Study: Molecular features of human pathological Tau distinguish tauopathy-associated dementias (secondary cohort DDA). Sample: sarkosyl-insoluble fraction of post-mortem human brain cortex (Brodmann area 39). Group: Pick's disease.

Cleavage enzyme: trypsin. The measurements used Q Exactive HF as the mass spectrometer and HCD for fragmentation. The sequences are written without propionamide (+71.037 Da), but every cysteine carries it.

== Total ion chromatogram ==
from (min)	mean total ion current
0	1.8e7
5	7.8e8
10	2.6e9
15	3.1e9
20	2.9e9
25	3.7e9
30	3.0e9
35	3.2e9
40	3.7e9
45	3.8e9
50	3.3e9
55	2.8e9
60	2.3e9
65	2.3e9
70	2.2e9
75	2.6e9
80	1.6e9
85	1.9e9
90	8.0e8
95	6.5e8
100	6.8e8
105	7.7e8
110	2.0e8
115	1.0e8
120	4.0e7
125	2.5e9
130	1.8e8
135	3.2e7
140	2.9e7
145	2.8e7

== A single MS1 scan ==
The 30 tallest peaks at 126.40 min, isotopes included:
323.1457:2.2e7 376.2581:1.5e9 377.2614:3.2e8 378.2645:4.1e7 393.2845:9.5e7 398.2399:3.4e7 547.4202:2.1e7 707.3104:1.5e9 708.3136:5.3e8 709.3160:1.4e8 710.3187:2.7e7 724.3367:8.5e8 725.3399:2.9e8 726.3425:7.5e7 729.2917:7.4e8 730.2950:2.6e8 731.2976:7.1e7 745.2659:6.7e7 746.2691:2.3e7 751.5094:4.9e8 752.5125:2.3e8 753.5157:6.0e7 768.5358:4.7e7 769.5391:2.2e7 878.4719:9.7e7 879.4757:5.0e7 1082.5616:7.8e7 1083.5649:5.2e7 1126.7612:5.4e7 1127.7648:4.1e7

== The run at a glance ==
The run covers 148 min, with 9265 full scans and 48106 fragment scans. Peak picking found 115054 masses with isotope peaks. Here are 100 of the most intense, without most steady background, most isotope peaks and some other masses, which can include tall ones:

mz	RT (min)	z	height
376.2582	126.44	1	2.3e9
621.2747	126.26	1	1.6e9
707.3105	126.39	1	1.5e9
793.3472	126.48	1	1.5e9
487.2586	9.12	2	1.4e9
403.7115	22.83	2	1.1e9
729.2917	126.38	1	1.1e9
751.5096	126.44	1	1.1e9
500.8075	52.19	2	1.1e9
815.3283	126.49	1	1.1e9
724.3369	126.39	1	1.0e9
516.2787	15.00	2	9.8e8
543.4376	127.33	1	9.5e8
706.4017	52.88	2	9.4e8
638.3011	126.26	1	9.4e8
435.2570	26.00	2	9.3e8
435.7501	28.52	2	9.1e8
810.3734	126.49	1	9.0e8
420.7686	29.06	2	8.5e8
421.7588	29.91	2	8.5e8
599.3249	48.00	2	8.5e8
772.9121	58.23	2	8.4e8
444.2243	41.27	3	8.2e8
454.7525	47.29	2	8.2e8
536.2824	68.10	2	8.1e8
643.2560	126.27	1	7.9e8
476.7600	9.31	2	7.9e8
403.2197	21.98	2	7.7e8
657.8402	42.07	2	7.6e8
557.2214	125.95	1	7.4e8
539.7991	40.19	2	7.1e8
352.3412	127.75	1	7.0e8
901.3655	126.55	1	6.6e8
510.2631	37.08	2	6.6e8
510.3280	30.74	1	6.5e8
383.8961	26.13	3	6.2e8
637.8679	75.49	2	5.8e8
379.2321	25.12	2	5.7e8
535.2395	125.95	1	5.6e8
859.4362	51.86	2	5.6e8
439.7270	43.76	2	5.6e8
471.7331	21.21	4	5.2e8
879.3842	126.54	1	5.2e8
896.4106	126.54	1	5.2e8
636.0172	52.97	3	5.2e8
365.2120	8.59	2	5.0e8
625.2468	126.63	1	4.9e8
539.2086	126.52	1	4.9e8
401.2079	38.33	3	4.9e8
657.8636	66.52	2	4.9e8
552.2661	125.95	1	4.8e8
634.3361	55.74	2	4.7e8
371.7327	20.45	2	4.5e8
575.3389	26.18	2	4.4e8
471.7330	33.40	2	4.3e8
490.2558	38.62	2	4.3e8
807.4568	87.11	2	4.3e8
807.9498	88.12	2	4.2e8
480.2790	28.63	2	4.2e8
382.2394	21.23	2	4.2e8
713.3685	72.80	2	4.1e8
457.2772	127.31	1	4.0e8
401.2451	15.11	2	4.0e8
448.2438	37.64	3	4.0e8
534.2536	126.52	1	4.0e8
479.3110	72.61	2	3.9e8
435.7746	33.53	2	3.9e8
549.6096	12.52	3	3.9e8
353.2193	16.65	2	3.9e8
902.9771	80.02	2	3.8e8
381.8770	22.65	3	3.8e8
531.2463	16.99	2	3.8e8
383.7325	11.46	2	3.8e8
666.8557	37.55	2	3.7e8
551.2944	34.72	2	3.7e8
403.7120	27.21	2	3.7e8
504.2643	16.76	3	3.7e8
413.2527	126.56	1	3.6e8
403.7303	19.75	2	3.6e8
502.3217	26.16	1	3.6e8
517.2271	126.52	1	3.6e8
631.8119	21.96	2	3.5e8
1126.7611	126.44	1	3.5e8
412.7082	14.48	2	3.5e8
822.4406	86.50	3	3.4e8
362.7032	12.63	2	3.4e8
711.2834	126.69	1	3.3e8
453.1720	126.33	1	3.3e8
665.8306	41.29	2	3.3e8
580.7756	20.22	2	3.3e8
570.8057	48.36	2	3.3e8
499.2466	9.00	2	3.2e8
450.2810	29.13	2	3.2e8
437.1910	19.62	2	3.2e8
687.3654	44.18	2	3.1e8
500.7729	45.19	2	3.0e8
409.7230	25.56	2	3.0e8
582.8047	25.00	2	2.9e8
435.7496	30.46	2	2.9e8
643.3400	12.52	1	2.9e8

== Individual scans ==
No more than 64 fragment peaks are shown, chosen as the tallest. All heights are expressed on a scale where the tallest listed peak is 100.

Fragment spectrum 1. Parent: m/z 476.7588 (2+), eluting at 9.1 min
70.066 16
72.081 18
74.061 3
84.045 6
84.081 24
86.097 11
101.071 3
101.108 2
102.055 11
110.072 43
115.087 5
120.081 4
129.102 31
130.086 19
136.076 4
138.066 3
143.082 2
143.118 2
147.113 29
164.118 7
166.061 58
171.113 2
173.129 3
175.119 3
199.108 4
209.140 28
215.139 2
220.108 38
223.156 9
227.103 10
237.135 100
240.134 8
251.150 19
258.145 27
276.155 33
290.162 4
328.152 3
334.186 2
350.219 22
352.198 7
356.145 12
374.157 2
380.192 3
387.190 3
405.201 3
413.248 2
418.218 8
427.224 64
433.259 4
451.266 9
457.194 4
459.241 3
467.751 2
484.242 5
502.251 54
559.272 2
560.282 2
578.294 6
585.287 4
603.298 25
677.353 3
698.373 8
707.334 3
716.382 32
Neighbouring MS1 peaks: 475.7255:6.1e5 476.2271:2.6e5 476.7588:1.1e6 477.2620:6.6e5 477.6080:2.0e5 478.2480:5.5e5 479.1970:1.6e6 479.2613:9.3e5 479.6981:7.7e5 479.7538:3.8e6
Peak identities: {"y1": 147.113, "y2": 276.155, "y3": 405.201, "y4": 502.251, "y5": 603.298, "y6": 716.382, "y7++": 427.224, "b2": 237.135, "b3": 350.219, "b4": 451.266, "y1-H2O": 129.102, "y1-NH3": 130.086, "y2-H2O": 258.145, "y3-H2O": 387.190, "y4-H2O": 484.242, "y5-H2O": 585.287, "y6-H2O": 698.373, "y7-H2O++": 418.218, "b4-H2O": 433.259, "a2": 209.140, "parent-H2O++": 467.751, "internal TP-CO": 171.113, "internal TP": 199.108, "internal LT": 215.139, "internal HL-CO": 223.156, "internal PE": 227.103, "internal HL": 251.150, "internal TPE": 328.152, "internal HLT-H2O": 334.186, "internal HLT": 352.198, "internal PEE": 356.145, "internal TPEE": 457.194, "Imm-P": 70.066, "Imm-V": 72.081, "Imm-T": 74.061, "Imm-E-H2O": 84.045, "Imm-K-NH3": 84.081, "Imm-L/I": 86.097, "Imm-K": 101.108, "Imm-E": 102.055, "Imm-H": 110.072}
Putative peptide: VHLTPEEK (0.99)
Source protein: Hemoglobin subunit beta (HBB, P68871) (or a close relative)

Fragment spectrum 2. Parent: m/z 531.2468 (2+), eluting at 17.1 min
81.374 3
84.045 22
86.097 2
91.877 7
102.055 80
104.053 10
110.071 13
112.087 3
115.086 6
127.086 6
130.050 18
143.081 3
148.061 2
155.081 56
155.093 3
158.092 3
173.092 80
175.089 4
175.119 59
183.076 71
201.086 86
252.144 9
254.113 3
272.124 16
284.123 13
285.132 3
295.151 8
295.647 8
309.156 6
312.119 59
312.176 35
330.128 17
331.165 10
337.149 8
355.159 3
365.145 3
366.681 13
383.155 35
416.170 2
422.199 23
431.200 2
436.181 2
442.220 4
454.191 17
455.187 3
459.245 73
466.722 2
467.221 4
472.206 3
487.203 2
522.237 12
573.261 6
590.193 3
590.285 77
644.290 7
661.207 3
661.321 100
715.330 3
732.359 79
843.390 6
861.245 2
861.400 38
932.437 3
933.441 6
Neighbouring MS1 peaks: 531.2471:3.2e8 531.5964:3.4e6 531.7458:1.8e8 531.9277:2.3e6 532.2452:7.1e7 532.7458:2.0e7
Peak identities: {"y1": 175.119, "y2": 312.176, "y3": 459.245, "y4": 590.285, "y4++": 295.647, "y5": 661.321, "y5++": 331.165, "y6": 732.359, "y6++": 366.681, "y7": 861.400, "y7++": 431.200, "y8": 932.437, "y8++": 466.722, "b2": 201.086, "b3": 330.128, "b5": 472.206, "y1-NH3": 158.092, "y2-NH3": 295.151, "y3-NH3": 442.220, "y4-NH3": 573.261, "y5-NH3": 644.290, "y6-NH3": 715.330, "y7-H2O": 843.390, "y7-H2O++": 422.199, "b2-H2O": 183.076, "b3-H2O": 312.119, "b4-H2O": 383.155, "b5-H2O": 454.191, "a1": 102.055, "a2": 173.092, "parent-H2O++": 522.237, "internal AA-CO": 115.086, "internal AA": 143.081, "internal AEA-H2O": 254.113, "internal AEA": 272.124, "internal FH": 285.132, "Imm-E-H2O": 84.045, "Imm-M": 104.053, "Imm-H": 110.071, "Imm-R-NH3": 112.087}
Putative peptide: EAEAAMFHR (0.99)
Source protein: a variant or close relative of Pyruvate kinase PKM (PKM, P14618)

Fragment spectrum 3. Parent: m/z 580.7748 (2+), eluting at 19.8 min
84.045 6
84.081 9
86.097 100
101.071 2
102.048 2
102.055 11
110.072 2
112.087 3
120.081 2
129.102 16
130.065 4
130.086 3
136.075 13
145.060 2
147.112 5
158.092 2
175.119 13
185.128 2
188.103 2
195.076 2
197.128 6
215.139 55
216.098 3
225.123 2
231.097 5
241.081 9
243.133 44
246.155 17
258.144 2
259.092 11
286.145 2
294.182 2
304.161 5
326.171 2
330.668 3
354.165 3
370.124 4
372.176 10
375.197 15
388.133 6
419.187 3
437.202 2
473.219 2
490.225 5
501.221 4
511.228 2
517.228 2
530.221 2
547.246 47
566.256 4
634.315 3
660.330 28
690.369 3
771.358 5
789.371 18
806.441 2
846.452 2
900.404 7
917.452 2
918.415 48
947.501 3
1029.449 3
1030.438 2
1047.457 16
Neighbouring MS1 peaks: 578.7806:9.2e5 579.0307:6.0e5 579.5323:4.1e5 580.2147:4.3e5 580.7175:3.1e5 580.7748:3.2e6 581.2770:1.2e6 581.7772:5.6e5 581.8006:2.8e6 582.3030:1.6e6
Peak identities: {"y1": 175.119, "y2": 246.155, "y3": 375.197, "y4": 490.225, "y5": 547.246, "y6": 660.330, "y6++": 330.668, "y7": 789.371, "y8": 918.415, "y9": 1047.457, "b2": 243.133, "b3": 372.176, "b4": 501.221, "y1-NH3": 158.092, "y5-NH3": 530.221, "y7-H2O": 771.358, "y8-H2O": 900.404, "y9-H2O": 1029.449, "y9-NH3": 1030.438, "b2-H2O": 225.123, "b3-H2O": 354.165, "a2": 215.139, "internal EE-CO": 231.097, "internal EE-H2O": 241.081, "internal EE": 259.092, "internal EEE-H2O": 370.124, "internal EEE": 388.133, "Imm-E-H2O": 84.045, "Imm-L/I": 86.097, "Imm-E": 102.055, "Imm-R-NH3": 112.087}
Putative peptide: IEEELGDEAR (0.99)
Source protein: Gamma-enolase (ENO2, P09104)

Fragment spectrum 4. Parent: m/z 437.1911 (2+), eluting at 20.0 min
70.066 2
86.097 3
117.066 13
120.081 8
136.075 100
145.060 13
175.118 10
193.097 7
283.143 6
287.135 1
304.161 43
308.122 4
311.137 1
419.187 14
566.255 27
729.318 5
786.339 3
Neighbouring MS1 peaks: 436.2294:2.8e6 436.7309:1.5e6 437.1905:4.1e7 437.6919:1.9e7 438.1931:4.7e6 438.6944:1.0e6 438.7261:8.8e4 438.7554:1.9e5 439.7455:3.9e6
Peak identities: {"y1": 175.118, "y2": 304.161, "y3": 419.187, "y4": 566.255, "y5": 729.318, "y6": 786.339, "b2": 145.060, "b3": 308.122, "y2-NH3": 287.135, "a2": 117.066, "internal YF-CO": 283.143, "internal YF": 311.137, "Imm-F": 120.081, "Imm-Y": 136.075}
Putative peptide: SGYFDER (0.99)
Source protein: Creatine kinase U-type, mitochondrial (CKMT1A, P12532)

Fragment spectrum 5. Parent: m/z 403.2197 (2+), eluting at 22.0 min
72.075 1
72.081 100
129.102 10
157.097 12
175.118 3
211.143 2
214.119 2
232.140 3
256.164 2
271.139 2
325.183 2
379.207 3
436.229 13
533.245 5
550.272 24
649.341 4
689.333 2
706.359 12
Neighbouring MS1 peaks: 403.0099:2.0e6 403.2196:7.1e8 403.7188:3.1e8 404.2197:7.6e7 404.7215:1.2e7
Peak identities: {"y1": 175.118, "y2": 232.140, "y3": 379.207, "y4": 436.229, "y5": 550.272, "y6": 649.341, "y7": 706.359, "b2": 157.097, "b3": 256.164, "y5-NH3": 533.245, "y7-NH3": 689.333, "a2": 129.102, "internal VN": 214.119, "internal GVN": 271.139, "Imm-V": 72.081}
Putative peptide: VGVNGFGR (0.99)
Source protein: Glyceraldehyde-3-phosphate dehydrogenase (GAPDH, P04406)

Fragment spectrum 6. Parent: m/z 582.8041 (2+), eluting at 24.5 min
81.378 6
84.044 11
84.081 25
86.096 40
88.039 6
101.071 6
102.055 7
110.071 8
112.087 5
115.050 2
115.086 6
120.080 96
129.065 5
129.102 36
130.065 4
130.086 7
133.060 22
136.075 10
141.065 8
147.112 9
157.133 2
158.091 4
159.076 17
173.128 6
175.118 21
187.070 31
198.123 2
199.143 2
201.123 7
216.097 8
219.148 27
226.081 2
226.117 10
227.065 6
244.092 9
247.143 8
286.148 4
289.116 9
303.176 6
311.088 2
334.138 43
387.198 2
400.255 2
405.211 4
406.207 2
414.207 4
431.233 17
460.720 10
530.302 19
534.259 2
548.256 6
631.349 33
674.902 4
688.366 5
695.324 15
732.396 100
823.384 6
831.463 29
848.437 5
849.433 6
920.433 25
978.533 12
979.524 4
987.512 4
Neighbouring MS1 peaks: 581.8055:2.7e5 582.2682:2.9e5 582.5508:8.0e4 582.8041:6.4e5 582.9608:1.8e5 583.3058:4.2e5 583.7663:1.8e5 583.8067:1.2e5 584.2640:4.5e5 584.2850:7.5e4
Peak identities: {"y1": 175.118, "y2": 303.176, "y3": 431.233, "y4": 530.302, "y5": 631.349, "y6": 732.396, "y7": 831.463, "y8": 978.533, "b2": 187.070, "b3": 334.138, "y1-NH3": 158.091, "y2-NH3": 286.148, "y3-NH3": 414.207, "a2": 159.076, "internal VT-CO": 173.128, "internal VT": 201.123, "internal FV-CO": 219.148, "internal FV": 247.143, "Imm-E-H2O": 84.044, "Imm-Q": 101.071, "Imm-E": 102.055, "Imm-R-NH3": 112.087, "Imm-F": 120.080}
Putative peptide: GEFVTTVQQR (0.99)
Source protein: Malate dehydrogenase, cytoplasmic (MDH1, P40925)

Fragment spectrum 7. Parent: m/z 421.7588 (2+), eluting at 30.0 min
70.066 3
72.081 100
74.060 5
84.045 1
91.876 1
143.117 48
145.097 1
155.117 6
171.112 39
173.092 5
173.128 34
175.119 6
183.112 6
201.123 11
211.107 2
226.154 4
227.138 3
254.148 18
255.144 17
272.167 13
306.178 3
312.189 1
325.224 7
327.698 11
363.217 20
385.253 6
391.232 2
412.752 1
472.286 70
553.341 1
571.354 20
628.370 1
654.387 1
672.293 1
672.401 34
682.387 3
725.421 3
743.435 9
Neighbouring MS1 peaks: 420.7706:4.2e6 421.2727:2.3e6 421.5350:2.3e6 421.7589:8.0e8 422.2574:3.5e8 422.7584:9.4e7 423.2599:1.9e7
Peak identities: {"y1": 175.119, "y2": 272.167, "y3": 385.253, "y4": 472.286, "y6": 672.401, "y7": 743.435, "b2": 171.112, "b6": 571.354, "y2-NH3": 255.144, "y6-H2O": 654.387, "y6-H2O++": 327.698, "y7-H2O": 725.421, "y7-H2O++": 363.217, "b3-H2O": 254.148, "b6-H2O": 553.341, "a2": 143.117, "parent-H2O++": 412.752, "internal AT-CO": 145.097, "internal AT": 173.092, "internal TV-CO": 173.128, "internal TV-H2O": 183.112, "internal TV": 201.123, "Imm-P": 70.066, "Imm-V": 72.081, "Imm-T": 74.060}
Putative peptide: VATVSLPR (0.99)
Source protein: Trypsin (P00761, Sus scrofa), a common contaminant

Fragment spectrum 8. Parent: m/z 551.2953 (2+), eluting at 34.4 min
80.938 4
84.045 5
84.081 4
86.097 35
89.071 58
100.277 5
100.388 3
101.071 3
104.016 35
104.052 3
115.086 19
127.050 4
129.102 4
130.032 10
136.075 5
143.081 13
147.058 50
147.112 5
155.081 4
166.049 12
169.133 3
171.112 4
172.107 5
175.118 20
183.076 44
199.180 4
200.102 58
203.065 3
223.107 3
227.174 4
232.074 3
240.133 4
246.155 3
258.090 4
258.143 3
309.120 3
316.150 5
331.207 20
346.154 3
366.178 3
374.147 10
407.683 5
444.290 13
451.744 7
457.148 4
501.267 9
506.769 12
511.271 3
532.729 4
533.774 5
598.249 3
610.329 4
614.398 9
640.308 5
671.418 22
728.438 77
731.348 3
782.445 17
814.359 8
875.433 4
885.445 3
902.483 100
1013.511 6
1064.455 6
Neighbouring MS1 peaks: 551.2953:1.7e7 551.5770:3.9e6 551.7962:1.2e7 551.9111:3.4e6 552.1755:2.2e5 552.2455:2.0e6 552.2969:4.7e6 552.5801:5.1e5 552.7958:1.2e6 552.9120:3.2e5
Peak identities: {"y1": 175.118, "y3": 331.207, "y4": 444.290, "y6": 614.398, "y7": 671.418, "y8": 728.438, "y9": 902.483, "y9++": 451.744, "b2": 200.102, "b3": 374.147, "y10-NH3": 1013.511, "b2-NH3": 183.076, "a2": 172.107, "a3": 346.154, "internal GL": 171.112, "internal LL-CO": 199.180, "internal LL": 227.174, "internal CG": 232.074, "Imm-Q-NH3": 84.045, "Imm-L/I": 86.097, "Imm-Q": 101.071}
Putative peptide: AQCGGGLLGVR (0.99)
Source protein: Versican core protein (VCAN, P13611)

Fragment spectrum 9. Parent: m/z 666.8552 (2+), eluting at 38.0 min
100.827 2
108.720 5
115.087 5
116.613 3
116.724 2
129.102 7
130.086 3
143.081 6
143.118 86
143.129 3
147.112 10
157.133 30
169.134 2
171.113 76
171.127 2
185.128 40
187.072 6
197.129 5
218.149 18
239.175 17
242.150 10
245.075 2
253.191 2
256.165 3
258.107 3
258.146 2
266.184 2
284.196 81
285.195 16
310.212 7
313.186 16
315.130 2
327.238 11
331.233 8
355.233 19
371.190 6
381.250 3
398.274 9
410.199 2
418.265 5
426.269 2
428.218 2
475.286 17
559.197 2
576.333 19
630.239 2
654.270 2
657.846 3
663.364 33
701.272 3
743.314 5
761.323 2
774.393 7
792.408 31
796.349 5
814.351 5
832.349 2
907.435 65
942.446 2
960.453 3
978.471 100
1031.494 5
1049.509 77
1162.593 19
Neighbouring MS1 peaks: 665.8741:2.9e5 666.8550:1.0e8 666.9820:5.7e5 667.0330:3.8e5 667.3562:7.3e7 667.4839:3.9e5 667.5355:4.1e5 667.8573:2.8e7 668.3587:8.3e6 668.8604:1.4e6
Peak identities: {"y1": 147.112, "y2": 218.149, "y3": 331.233, "y4": 418.265, "y5": 475.286, "y6": 576.333, "y7": 663.364, "y8": 792.408, "y9": 907.435, "y10": 978.471, "y11": 1049.509, "y12": 1162.593, "b2": 171.113, "b3": 284.196, "b4": 355.233, "b5": 426.269, "y1-H2O": 129.102, "y1-NH3": 130.086, "y8-H2O": 774.393, "y10-H2O": 960.453, "y11-H2O": 1031.494, "b3-H2O": 266.184, "a2": 143.118, "a4": 327.238, "a5": 398.274, "parent-H2O++": 657.846, "internal AA-CO": 115.087, "internal AA": 143.081, "internal LA-CO": 157.133, "internal LA": 185.128, "internal AD": 187.072, "internal DE": 245.075, "internal LAA": 256.165, "internal AAD": 258.107, "internal GSI": 258.146, "internal LAAD": 371.190}
Putative peptide: GILAADESTGSIAK (0.99)
Source protein: Fructose-bisphosphate aldolase A (ALDOA, P04075)

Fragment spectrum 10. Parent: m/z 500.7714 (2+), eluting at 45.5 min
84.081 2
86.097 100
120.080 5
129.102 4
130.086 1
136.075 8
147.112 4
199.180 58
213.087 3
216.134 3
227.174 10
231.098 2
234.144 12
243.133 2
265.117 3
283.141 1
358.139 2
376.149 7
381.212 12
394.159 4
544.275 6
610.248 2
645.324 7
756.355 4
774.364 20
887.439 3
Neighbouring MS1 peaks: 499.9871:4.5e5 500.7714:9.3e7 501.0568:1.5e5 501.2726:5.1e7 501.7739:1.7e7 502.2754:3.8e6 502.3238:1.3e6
Peak identities: {"y1": 147.112, "y2": 234.144, "y3": 381.212, "y4": 544.275, "y5": 645.324, "y6": 774.364, "y7": 887.439, "b2": 227.174, "y1-H2O": 129.102, "y1-NH3": 130.086, "y2-H2O": 216.134, "y6-H2O": 756.355, "a2": 199.180, "internal ET-H2O": 213.087, "internal ET": 231.098, "internal IE": 243.133, "internal TY": 265.117, "internal ETY-H2O": 376.149, "internal ETY": 394.159, "Imm-K-NH3": 84.081, "Imm-L/I": 86.097, "Imm-F": 120.080, "Imm-Y": 136.075}
Putative peptide: LIETYFSK (0.99)
Source protein: Myelin proteolipid protein (PLP1, P60201)

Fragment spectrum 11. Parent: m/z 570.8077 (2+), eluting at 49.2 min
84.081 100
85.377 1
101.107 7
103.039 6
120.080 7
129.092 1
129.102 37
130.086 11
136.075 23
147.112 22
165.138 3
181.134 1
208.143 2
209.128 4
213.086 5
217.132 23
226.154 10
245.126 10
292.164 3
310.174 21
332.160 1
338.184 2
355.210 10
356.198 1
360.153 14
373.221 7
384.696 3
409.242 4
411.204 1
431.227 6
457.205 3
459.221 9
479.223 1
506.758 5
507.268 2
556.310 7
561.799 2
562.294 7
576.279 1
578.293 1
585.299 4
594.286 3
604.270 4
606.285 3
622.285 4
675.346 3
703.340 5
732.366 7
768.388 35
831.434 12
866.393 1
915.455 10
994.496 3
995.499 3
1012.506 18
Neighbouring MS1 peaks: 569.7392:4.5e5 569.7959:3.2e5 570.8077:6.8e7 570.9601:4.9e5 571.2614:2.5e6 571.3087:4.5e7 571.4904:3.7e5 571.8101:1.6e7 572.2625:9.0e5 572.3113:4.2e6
Peak identities: {"y1": 147.112, "y2": 310.174, "y3": 409.242, "y4": 556.310, "y6": 768.388, "y6++": 384.696, "y7": 915.455, "y8": 1012.506, "y8++": 506.758, "b2": 226.154, "b3": 373.221, "b5": 585.299, "b6": 732.366, "b7": 831.434, "b8": 994.496, "y1-H2O": 129.102, "y1-NH3": 130.086, "y2-H2O": 292.164, "b2-H2O": 208.143, "b2-NH3": 209.128, "b3-H2O": 355.210, "b3-NH3": 356.198, "a1": 101.107, "parent-H2O++": 561.799, "parent-NH3++": 562.294, "internal PD": 213.086, "internal PF-CO": 217.132, "internal PF": 245.126, "internal FPD": 360.153, "internal PFPD": 457.205, "internal PDFV": 459.221, "internal PFPDF": 604.270, "internal PDFVY": 622.285, "internal PFPDFV": 703.340, "Imm-K-NH3": 84.081, "Imm-F": 120.080, "Imm-Y": 136.075, "b8 isotope": 995.499}
Putative peptide: KPFPDFVYK (0.99)
Source protein: Dihydropyrimidinase-related protein 2 (DPYSL2, Q16555)

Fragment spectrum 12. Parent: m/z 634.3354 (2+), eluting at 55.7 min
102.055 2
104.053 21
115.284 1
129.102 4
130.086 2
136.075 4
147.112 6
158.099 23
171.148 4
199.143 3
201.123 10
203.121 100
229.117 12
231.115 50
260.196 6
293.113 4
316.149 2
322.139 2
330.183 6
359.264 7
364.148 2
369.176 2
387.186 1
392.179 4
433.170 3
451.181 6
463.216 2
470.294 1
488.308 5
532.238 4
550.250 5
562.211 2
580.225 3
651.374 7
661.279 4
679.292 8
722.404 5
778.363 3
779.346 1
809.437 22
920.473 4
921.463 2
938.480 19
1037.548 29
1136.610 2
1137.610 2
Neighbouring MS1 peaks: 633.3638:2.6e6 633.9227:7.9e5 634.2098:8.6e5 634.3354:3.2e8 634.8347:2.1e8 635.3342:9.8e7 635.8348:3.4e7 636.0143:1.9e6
Peak identities: {"y1": 147.112, "y2": 260.196, "y3": 359.264, "y4": 488.308, "y5": 651.374, "y6": 722.404, "y7": 809.437, "y8": 938.480, "y9": 1037.548, "y10": 1136.610, "b2": 231.115, "b3": 330.183, "y1-H2O": 129.102, "y1-NH3": 130.086, "y4-H2O": 470.294, "y8-H2O": 920.473, "a2": 203.121, "internal VV-CO": 171.148, "internal VV": 199.143, "internal VE-CO": 201.123, "internal VE": 229.117, "internal YE": 293.113, "internal VES": 316.149, "internal SAY": 322.139, "internal AYE": 364.148, "internal VESA": 387.186, "internal YEV": 392.179, "internal ESAY": 451.181, "internal AYEV": 463.216, "Imm-E": 102.055, "Imm-M": 104.053, "Imm-Y": 136.075, "y10 isotope": 1137.610}
Putative peptide: MVVESAYEVIK (0.99)
Source protein: L-lactate dehydrogenase B chain (LDHB, P07195)

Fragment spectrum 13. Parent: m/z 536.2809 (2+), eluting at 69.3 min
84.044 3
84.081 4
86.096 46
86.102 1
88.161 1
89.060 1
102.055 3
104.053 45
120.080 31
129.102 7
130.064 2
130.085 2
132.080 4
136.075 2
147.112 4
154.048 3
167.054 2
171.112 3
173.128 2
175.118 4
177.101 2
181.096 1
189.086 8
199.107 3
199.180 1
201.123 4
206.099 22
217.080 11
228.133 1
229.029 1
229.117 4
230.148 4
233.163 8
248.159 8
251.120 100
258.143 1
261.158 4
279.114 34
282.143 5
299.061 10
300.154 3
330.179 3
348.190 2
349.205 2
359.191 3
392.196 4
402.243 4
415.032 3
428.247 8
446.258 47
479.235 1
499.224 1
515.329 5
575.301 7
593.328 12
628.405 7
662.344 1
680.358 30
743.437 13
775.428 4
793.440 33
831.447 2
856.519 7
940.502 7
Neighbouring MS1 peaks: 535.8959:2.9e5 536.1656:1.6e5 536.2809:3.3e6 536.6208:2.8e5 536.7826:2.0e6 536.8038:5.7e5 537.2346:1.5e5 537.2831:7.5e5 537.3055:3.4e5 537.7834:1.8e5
Peak identities: {"y1": 147.112, "y2": 248.159, "y3": 349.205, "y4": 446.258, "y5": 593.328, "y6": 680.358, "y7": 793.440, "y8": 940.502, "b2": 279.114, "b3": 392.196, "b4": 479.235, "y1-H2O": 129.102, "y1-NH3": 130.085, "y2-H2O": 230.148, "y4-H2O": 428.247, "y6-H2O": 662.344, "y7-H2O": 775.428, "a2": 251.120, "internal PT-CO": 171.112, "internal LS-CO": 173.128, "internal PT-H2O": 181.096, "internal PT": 199.107, "internal LS": 201.123, "internal FL-CO": 233.163, "internal FL": 261.158, "internal PTT-H2O": 282.143, "internal PTT": 300.154, "internal FLS-H2O": 330.179, "internal FLS": 348.190, "Imm-K-NH3": 84.081, "Imm-L/I": 86.096, "Imm-M": 104.053, "Imm-F": 120.080}
Putative peptide: MFLSFPTTK (0.99)
Source protein: Hemoglobin subunit alpha (HBA1, P69905) (or a close relative)

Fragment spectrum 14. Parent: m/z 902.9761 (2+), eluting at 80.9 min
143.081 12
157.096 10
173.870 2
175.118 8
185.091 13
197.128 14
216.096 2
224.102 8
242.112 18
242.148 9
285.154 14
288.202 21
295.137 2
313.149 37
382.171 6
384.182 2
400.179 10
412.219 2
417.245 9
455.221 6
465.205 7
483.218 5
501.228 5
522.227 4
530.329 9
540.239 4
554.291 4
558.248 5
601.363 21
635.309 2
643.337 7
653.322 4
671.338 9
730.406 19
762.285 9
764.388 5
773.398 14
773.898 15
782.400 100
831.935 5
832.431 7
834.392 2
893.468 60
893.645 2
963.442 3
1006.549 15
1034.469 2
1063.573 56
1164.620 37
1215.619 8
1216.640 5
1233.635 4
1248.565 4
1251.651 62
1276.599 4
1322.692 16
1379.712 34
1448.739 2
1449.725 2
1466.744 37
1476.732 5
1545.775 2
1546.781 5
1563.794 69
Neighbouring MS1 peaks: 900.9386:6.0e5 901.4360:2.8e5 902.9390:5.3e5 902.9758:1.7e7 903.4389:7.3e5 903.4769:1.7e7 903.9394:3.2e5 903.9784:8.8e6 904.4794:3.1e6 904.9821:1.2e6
Peak identities: {"y1": 175.118, "y2": 288.202, "y3": 417.245, "y4": 530.329, "y5": 601.363, "y6": 730.406, "y7": 893.468, "y8": 1006.549, "y9": 1063.573, "y10": 1164.620, "y11": 1251.651, "y12": 1322.692, "y13": 1379.712, "y14": 1466.744, "y15": 1563.794, "y15++": 782.400, "y16++": 831.935, "b2": 143.081, "b3": 242.148, "b7": 554.291, "y11-H2O": 1233.635, "y14-H2O": 1448.739, "y14-NH3": 1449.725, "y15-H2O": 1545.775, "y15-NH3": 1546.781, "y15-H2O++": 773.398, "internal PS-CO": 157.096, "internal PS": 185.091, "internal VP": 197.128, "internal SGA": 216.096, "internal PSG-H2O": 224.102, "internal PSG": 242.112, "internal PSGA": 313.149, "internal PSGAS": 400.179, "internal PSGAST": 501.228, "y15-H2O++ isotope": 773.898, "y16++ isotope": 832.431}
Putative peptide: AAVPSGASTGIYEALELR (0.99)
Source protein: Alpha-enolase (ENO1, P06733) (or a close relative)

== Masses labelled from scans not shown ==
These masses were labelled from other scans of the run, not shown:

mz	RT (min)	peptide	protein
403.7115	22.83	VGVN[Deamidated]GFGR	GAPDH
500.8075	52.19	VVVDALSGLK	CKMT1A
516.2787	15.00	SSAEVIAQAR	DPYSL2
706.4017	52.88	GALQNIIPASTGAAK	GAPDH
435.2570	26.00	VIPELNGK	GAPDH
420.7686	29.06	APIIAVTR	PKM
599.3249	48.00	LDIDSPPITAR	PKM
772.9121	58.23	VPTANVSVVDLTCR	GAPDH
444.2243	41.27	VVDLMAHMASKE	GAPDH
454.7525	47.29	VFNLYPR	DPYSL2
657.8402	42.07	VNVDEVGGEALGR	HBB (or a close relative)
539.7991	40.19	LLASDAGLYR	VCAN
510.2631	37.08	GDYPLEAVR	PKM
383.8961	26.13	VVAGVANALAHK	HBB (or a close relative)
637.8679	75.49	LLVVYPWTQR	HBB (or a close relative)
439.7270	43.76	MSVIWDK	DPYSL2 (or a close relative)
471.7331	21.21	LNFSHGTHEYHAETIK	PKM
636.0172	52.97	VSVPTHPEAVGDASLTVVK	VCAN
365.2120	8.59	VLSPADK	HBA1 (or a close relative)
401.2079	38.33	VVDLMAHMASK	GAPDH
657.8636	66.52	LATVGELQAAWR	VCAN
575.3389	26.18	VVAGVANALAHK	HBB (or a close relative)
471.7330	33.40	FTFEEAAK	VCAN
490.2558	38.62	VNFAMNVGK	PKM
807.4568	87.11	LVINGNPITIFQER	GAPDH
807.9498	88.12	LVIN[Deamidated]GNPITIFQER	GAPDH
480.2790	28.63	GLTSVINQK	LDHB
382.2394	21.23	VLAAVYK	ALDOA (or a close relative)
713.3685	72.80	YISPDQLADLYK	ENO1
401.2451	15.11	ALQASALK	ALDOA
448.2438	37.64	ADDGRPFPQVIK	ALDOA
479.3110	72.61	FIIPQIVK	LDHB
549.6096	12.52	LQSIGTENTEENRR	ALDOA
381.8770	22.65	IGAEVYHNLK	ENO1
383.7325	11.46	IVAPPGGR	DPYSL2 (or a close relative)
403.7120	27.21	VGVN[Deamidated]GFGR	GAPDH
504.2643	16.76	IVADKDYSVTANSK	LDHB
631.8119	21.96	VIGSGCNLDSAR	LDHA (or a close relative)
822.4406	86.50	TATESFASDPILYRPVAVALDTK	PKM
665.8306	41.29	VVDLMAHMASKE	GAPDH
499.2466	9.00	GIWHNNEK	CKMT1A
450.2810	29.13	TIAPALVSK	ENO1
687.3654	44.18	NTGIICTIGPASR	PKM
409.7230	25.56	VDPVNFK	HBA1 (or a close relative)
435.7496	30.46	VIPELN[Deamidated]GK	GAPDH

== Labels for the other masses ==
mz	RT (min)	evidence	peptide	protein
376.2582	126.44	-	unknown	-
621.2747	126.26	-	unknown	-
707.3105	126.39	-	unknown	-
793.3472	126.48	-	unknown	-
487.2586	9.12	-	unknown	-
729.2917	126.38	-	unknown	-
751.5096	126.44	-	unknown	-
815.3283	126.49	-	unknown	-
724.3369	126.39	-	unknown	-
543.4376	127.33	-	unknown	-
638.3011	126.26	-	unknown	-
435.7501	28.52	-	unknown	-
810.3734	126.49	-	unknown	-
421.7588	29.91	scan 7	VATVSLPR	Trypsin (P00761) of Sus scrofa, a contaminant
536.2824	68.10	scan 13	MFLSFPTTK	HBA1 (or a close relative)
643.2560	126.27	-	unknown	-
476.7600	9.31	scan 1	VHLTPEEK	HBB (or a close relative)
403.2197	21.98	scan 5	VGVNGFGR	GAPDH
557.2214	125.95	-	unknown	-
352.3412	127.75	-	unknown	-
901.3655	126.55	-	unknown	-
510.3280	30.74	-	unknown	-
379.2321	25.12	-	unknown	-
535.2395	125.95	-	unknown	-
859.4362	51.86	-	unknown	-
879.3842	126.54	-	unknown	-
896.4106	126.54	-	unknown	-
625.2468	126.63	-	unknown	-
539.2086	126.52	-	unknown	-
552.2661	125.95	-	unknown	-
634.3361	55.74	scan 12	MVVESAYEVIK	LDHB
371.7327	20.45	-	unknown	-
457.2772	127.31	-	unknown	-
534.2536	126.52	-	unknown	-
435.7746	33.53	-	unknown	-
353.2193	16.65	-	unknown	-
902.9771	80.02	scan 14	AAVPSGASTGIYEALELR	ENO1 (or a close relative)
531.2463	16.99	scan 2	EAEAAMFHR	a variant or close relative of PKM
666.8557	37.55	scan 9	GILAADESTGSIAK	ALDOA
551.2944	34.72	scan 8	AQCGGGLLGVR	VCAN
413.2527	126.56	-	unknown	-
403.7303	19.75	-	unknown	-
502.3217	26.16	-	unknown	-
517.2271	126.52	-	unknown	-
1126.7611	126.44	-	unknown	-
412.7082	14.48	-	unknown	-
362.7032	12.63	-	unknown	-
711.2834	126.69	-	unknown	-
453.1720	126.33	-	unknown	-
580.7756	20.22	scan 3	IEEELGDEAR	ENO2
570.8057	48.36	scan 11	KPFPDFVYK	DPYSL2
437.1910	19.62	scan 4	SGYFDER	CKMT1A
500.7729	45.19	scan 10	LIETYFSK	PLP1
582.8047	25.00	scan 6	GEFVTTVQQR	MDH1
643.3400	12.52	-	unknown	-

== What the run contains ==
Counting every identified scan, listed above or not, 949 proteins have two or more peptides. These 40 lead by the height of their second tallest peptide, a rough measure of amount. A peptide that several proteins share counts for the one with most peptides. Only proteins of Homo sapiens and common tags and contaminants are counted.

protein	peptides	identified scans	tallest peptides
Glyceraldehyde-3-phosphate dehydrogenase (GAPDH, P04406)	43	610	1.1e9 1.1e9 9.4e8
Dihydropyrimidinase-related protein 2 (DPYSL2, Q16555)	44	463	1.0e9 9.8e8 8.3e8
Pyruvate kinase PKM (PKM, P14618)	60	439	8.5e8 8.5e8 6.6e8
Hemoglobin subunit beta (HBB, P68871)	18	145	8.5e8 7.9e8 7.6e8
Hemoglobin subunit alpha (HBA1, P69905)	15	167	8.1e8 6.5e8 5.0e8
Versican core protein (VCAN, P13611)	35	182	7.1e8 5.2e8 4.9e8
Fructose-bisphosphate aldolase A (ALDOA, P04075)	46	277	5.8e8 4.2e8 4.0e8
L-lactate dehydrogenase B chain (LDHB, P07195)	19	172	4.7e8 4.2e8 3.9e8
Alpha-enolase (ENO1, P06733)	34	338	4.1e8 3.8e8 3.8e8
Creatine kinase U-type, mitochondrial (CKMT1A, P12532)	25	211	1.1e9 3.2e8 3.2e8
Gamma-enolase (ENO2, P09104)	23	245	3.3e8 2.8e8 1.7e8
Malate dehydrogenase, cytoplasmic (MDH1, P40925)	22	96	2.9e8 2.5e8 2.1e8
Actin, cytoplasmic 2 (ACTG1, P63261)	26	147	2.4e8 2.4e8 1.8e8
Trypsin (P00761, Sus scrofa), a common contaminant	6	38	8.5e8 2.1e8 1.5e8
Myelin proteolipid protein (PLP1, P60201)	5	35	3.0e8 2.1e8 7.8e7
Glial fibrillary acidic protein (GFAP, P14136)	49	180	2.1e8 2.0e8 2.0e8
Fructose-bisphosphate aldolase C (ALDOC, P09972)	32	185	2.1e8 1.9e8 1.9e8
Glutamine synthetase (GLUL, P15104)	23	69	2.3e8 1.8e8 1.6e8
Ferritin heavy chain (FTH1, P02794)	16	65	1.9e8 1.8e8 1.4e8
Phosphatidylethanolamine-binding protein 1 (PEBP1, P30086)	9	34	1.7e8 1.7e8 9.8e7
Glutamate dehydrogenase 1, mitochondrial (GLUD1, P00367)	37	192	1.9e8 1.4e8 1.2e8
Brain acid soluble protein 1 (BASP1, P80723)	23	66	1.7e8 1.4e8 1.2e8
Aldehyde dehydrogenase, mitochondrial (ALDH2, P05091)	31	125	1.3e8 1.3e8 1.2e8
L-lactate dehydrogenase A chain (LDHA, P00338)	20	73	3.5e8 1.3e8 9.6e7
Peroxiredoxin-2 (PRDX2, P32119)	13	48	1.3e8 1.3e8 1.2e8
Aspartate aminotransferase, cytoplasmic (GOT1, P17174)	30	120	1.2e8 1.2e8 9.4e7
Myelin basic protein (MBP, P02686)	20	86	1.3e8 1.2e8 1.2e8
Calmodulin-1 (CALM1, P0DP23)	13	75	1.5e8 1.2e8 8.9e7
Hyaluronan and proteoglycan link protein 2 (HAPLN2, Q9GZV7)	19	63	1.8e8 1.2e8 8.6e7
Peroxiredoxin-1 (PRDX1, Q06830)	15	57	1.8e8 1.2e8 1.1e8
Triosephosphate isomerase (TPI1, P60174)	19	80	1.7e8 1.1e8 1.1e8
Albumin (ALB, P02768)	40	151	1.5e8 1.0e8 9.3e7
Neurocan core protein (NCAN, O14594)	32	66	1.4e8 1.0e8 7.2e7
Alpha-synuclein (SNCA, P37840)	11	50	1.4e8 1.0e8 9.8e7
Alpha-aminoadipic semialdehyde dehydrogenase (ALDH7A1, P49419)	30	128	1.1e8 9.8e7 9.8e7
Heat shock cognate 71 kDa protein (HSPA8, P11142)	43	144	1.1e8 9.0e7 8.8e7
Proteasome subunit alpha type-7 (PSMA7, O14818)	16	43	8.9e7 8.8e7 7.4e7
Proteasome subunit beta type-5 (PSMB5, P28074)	15	57	9.5e7 8.6e7 7.9e7
Proteasome subunit alpha type-1 (PSMA1, P25786)	19	55	8.5e7 8.4e7 8.2e7
Haptoglobin (HP, P00738)	26	74	9.3e7 8.3e7 7.0e7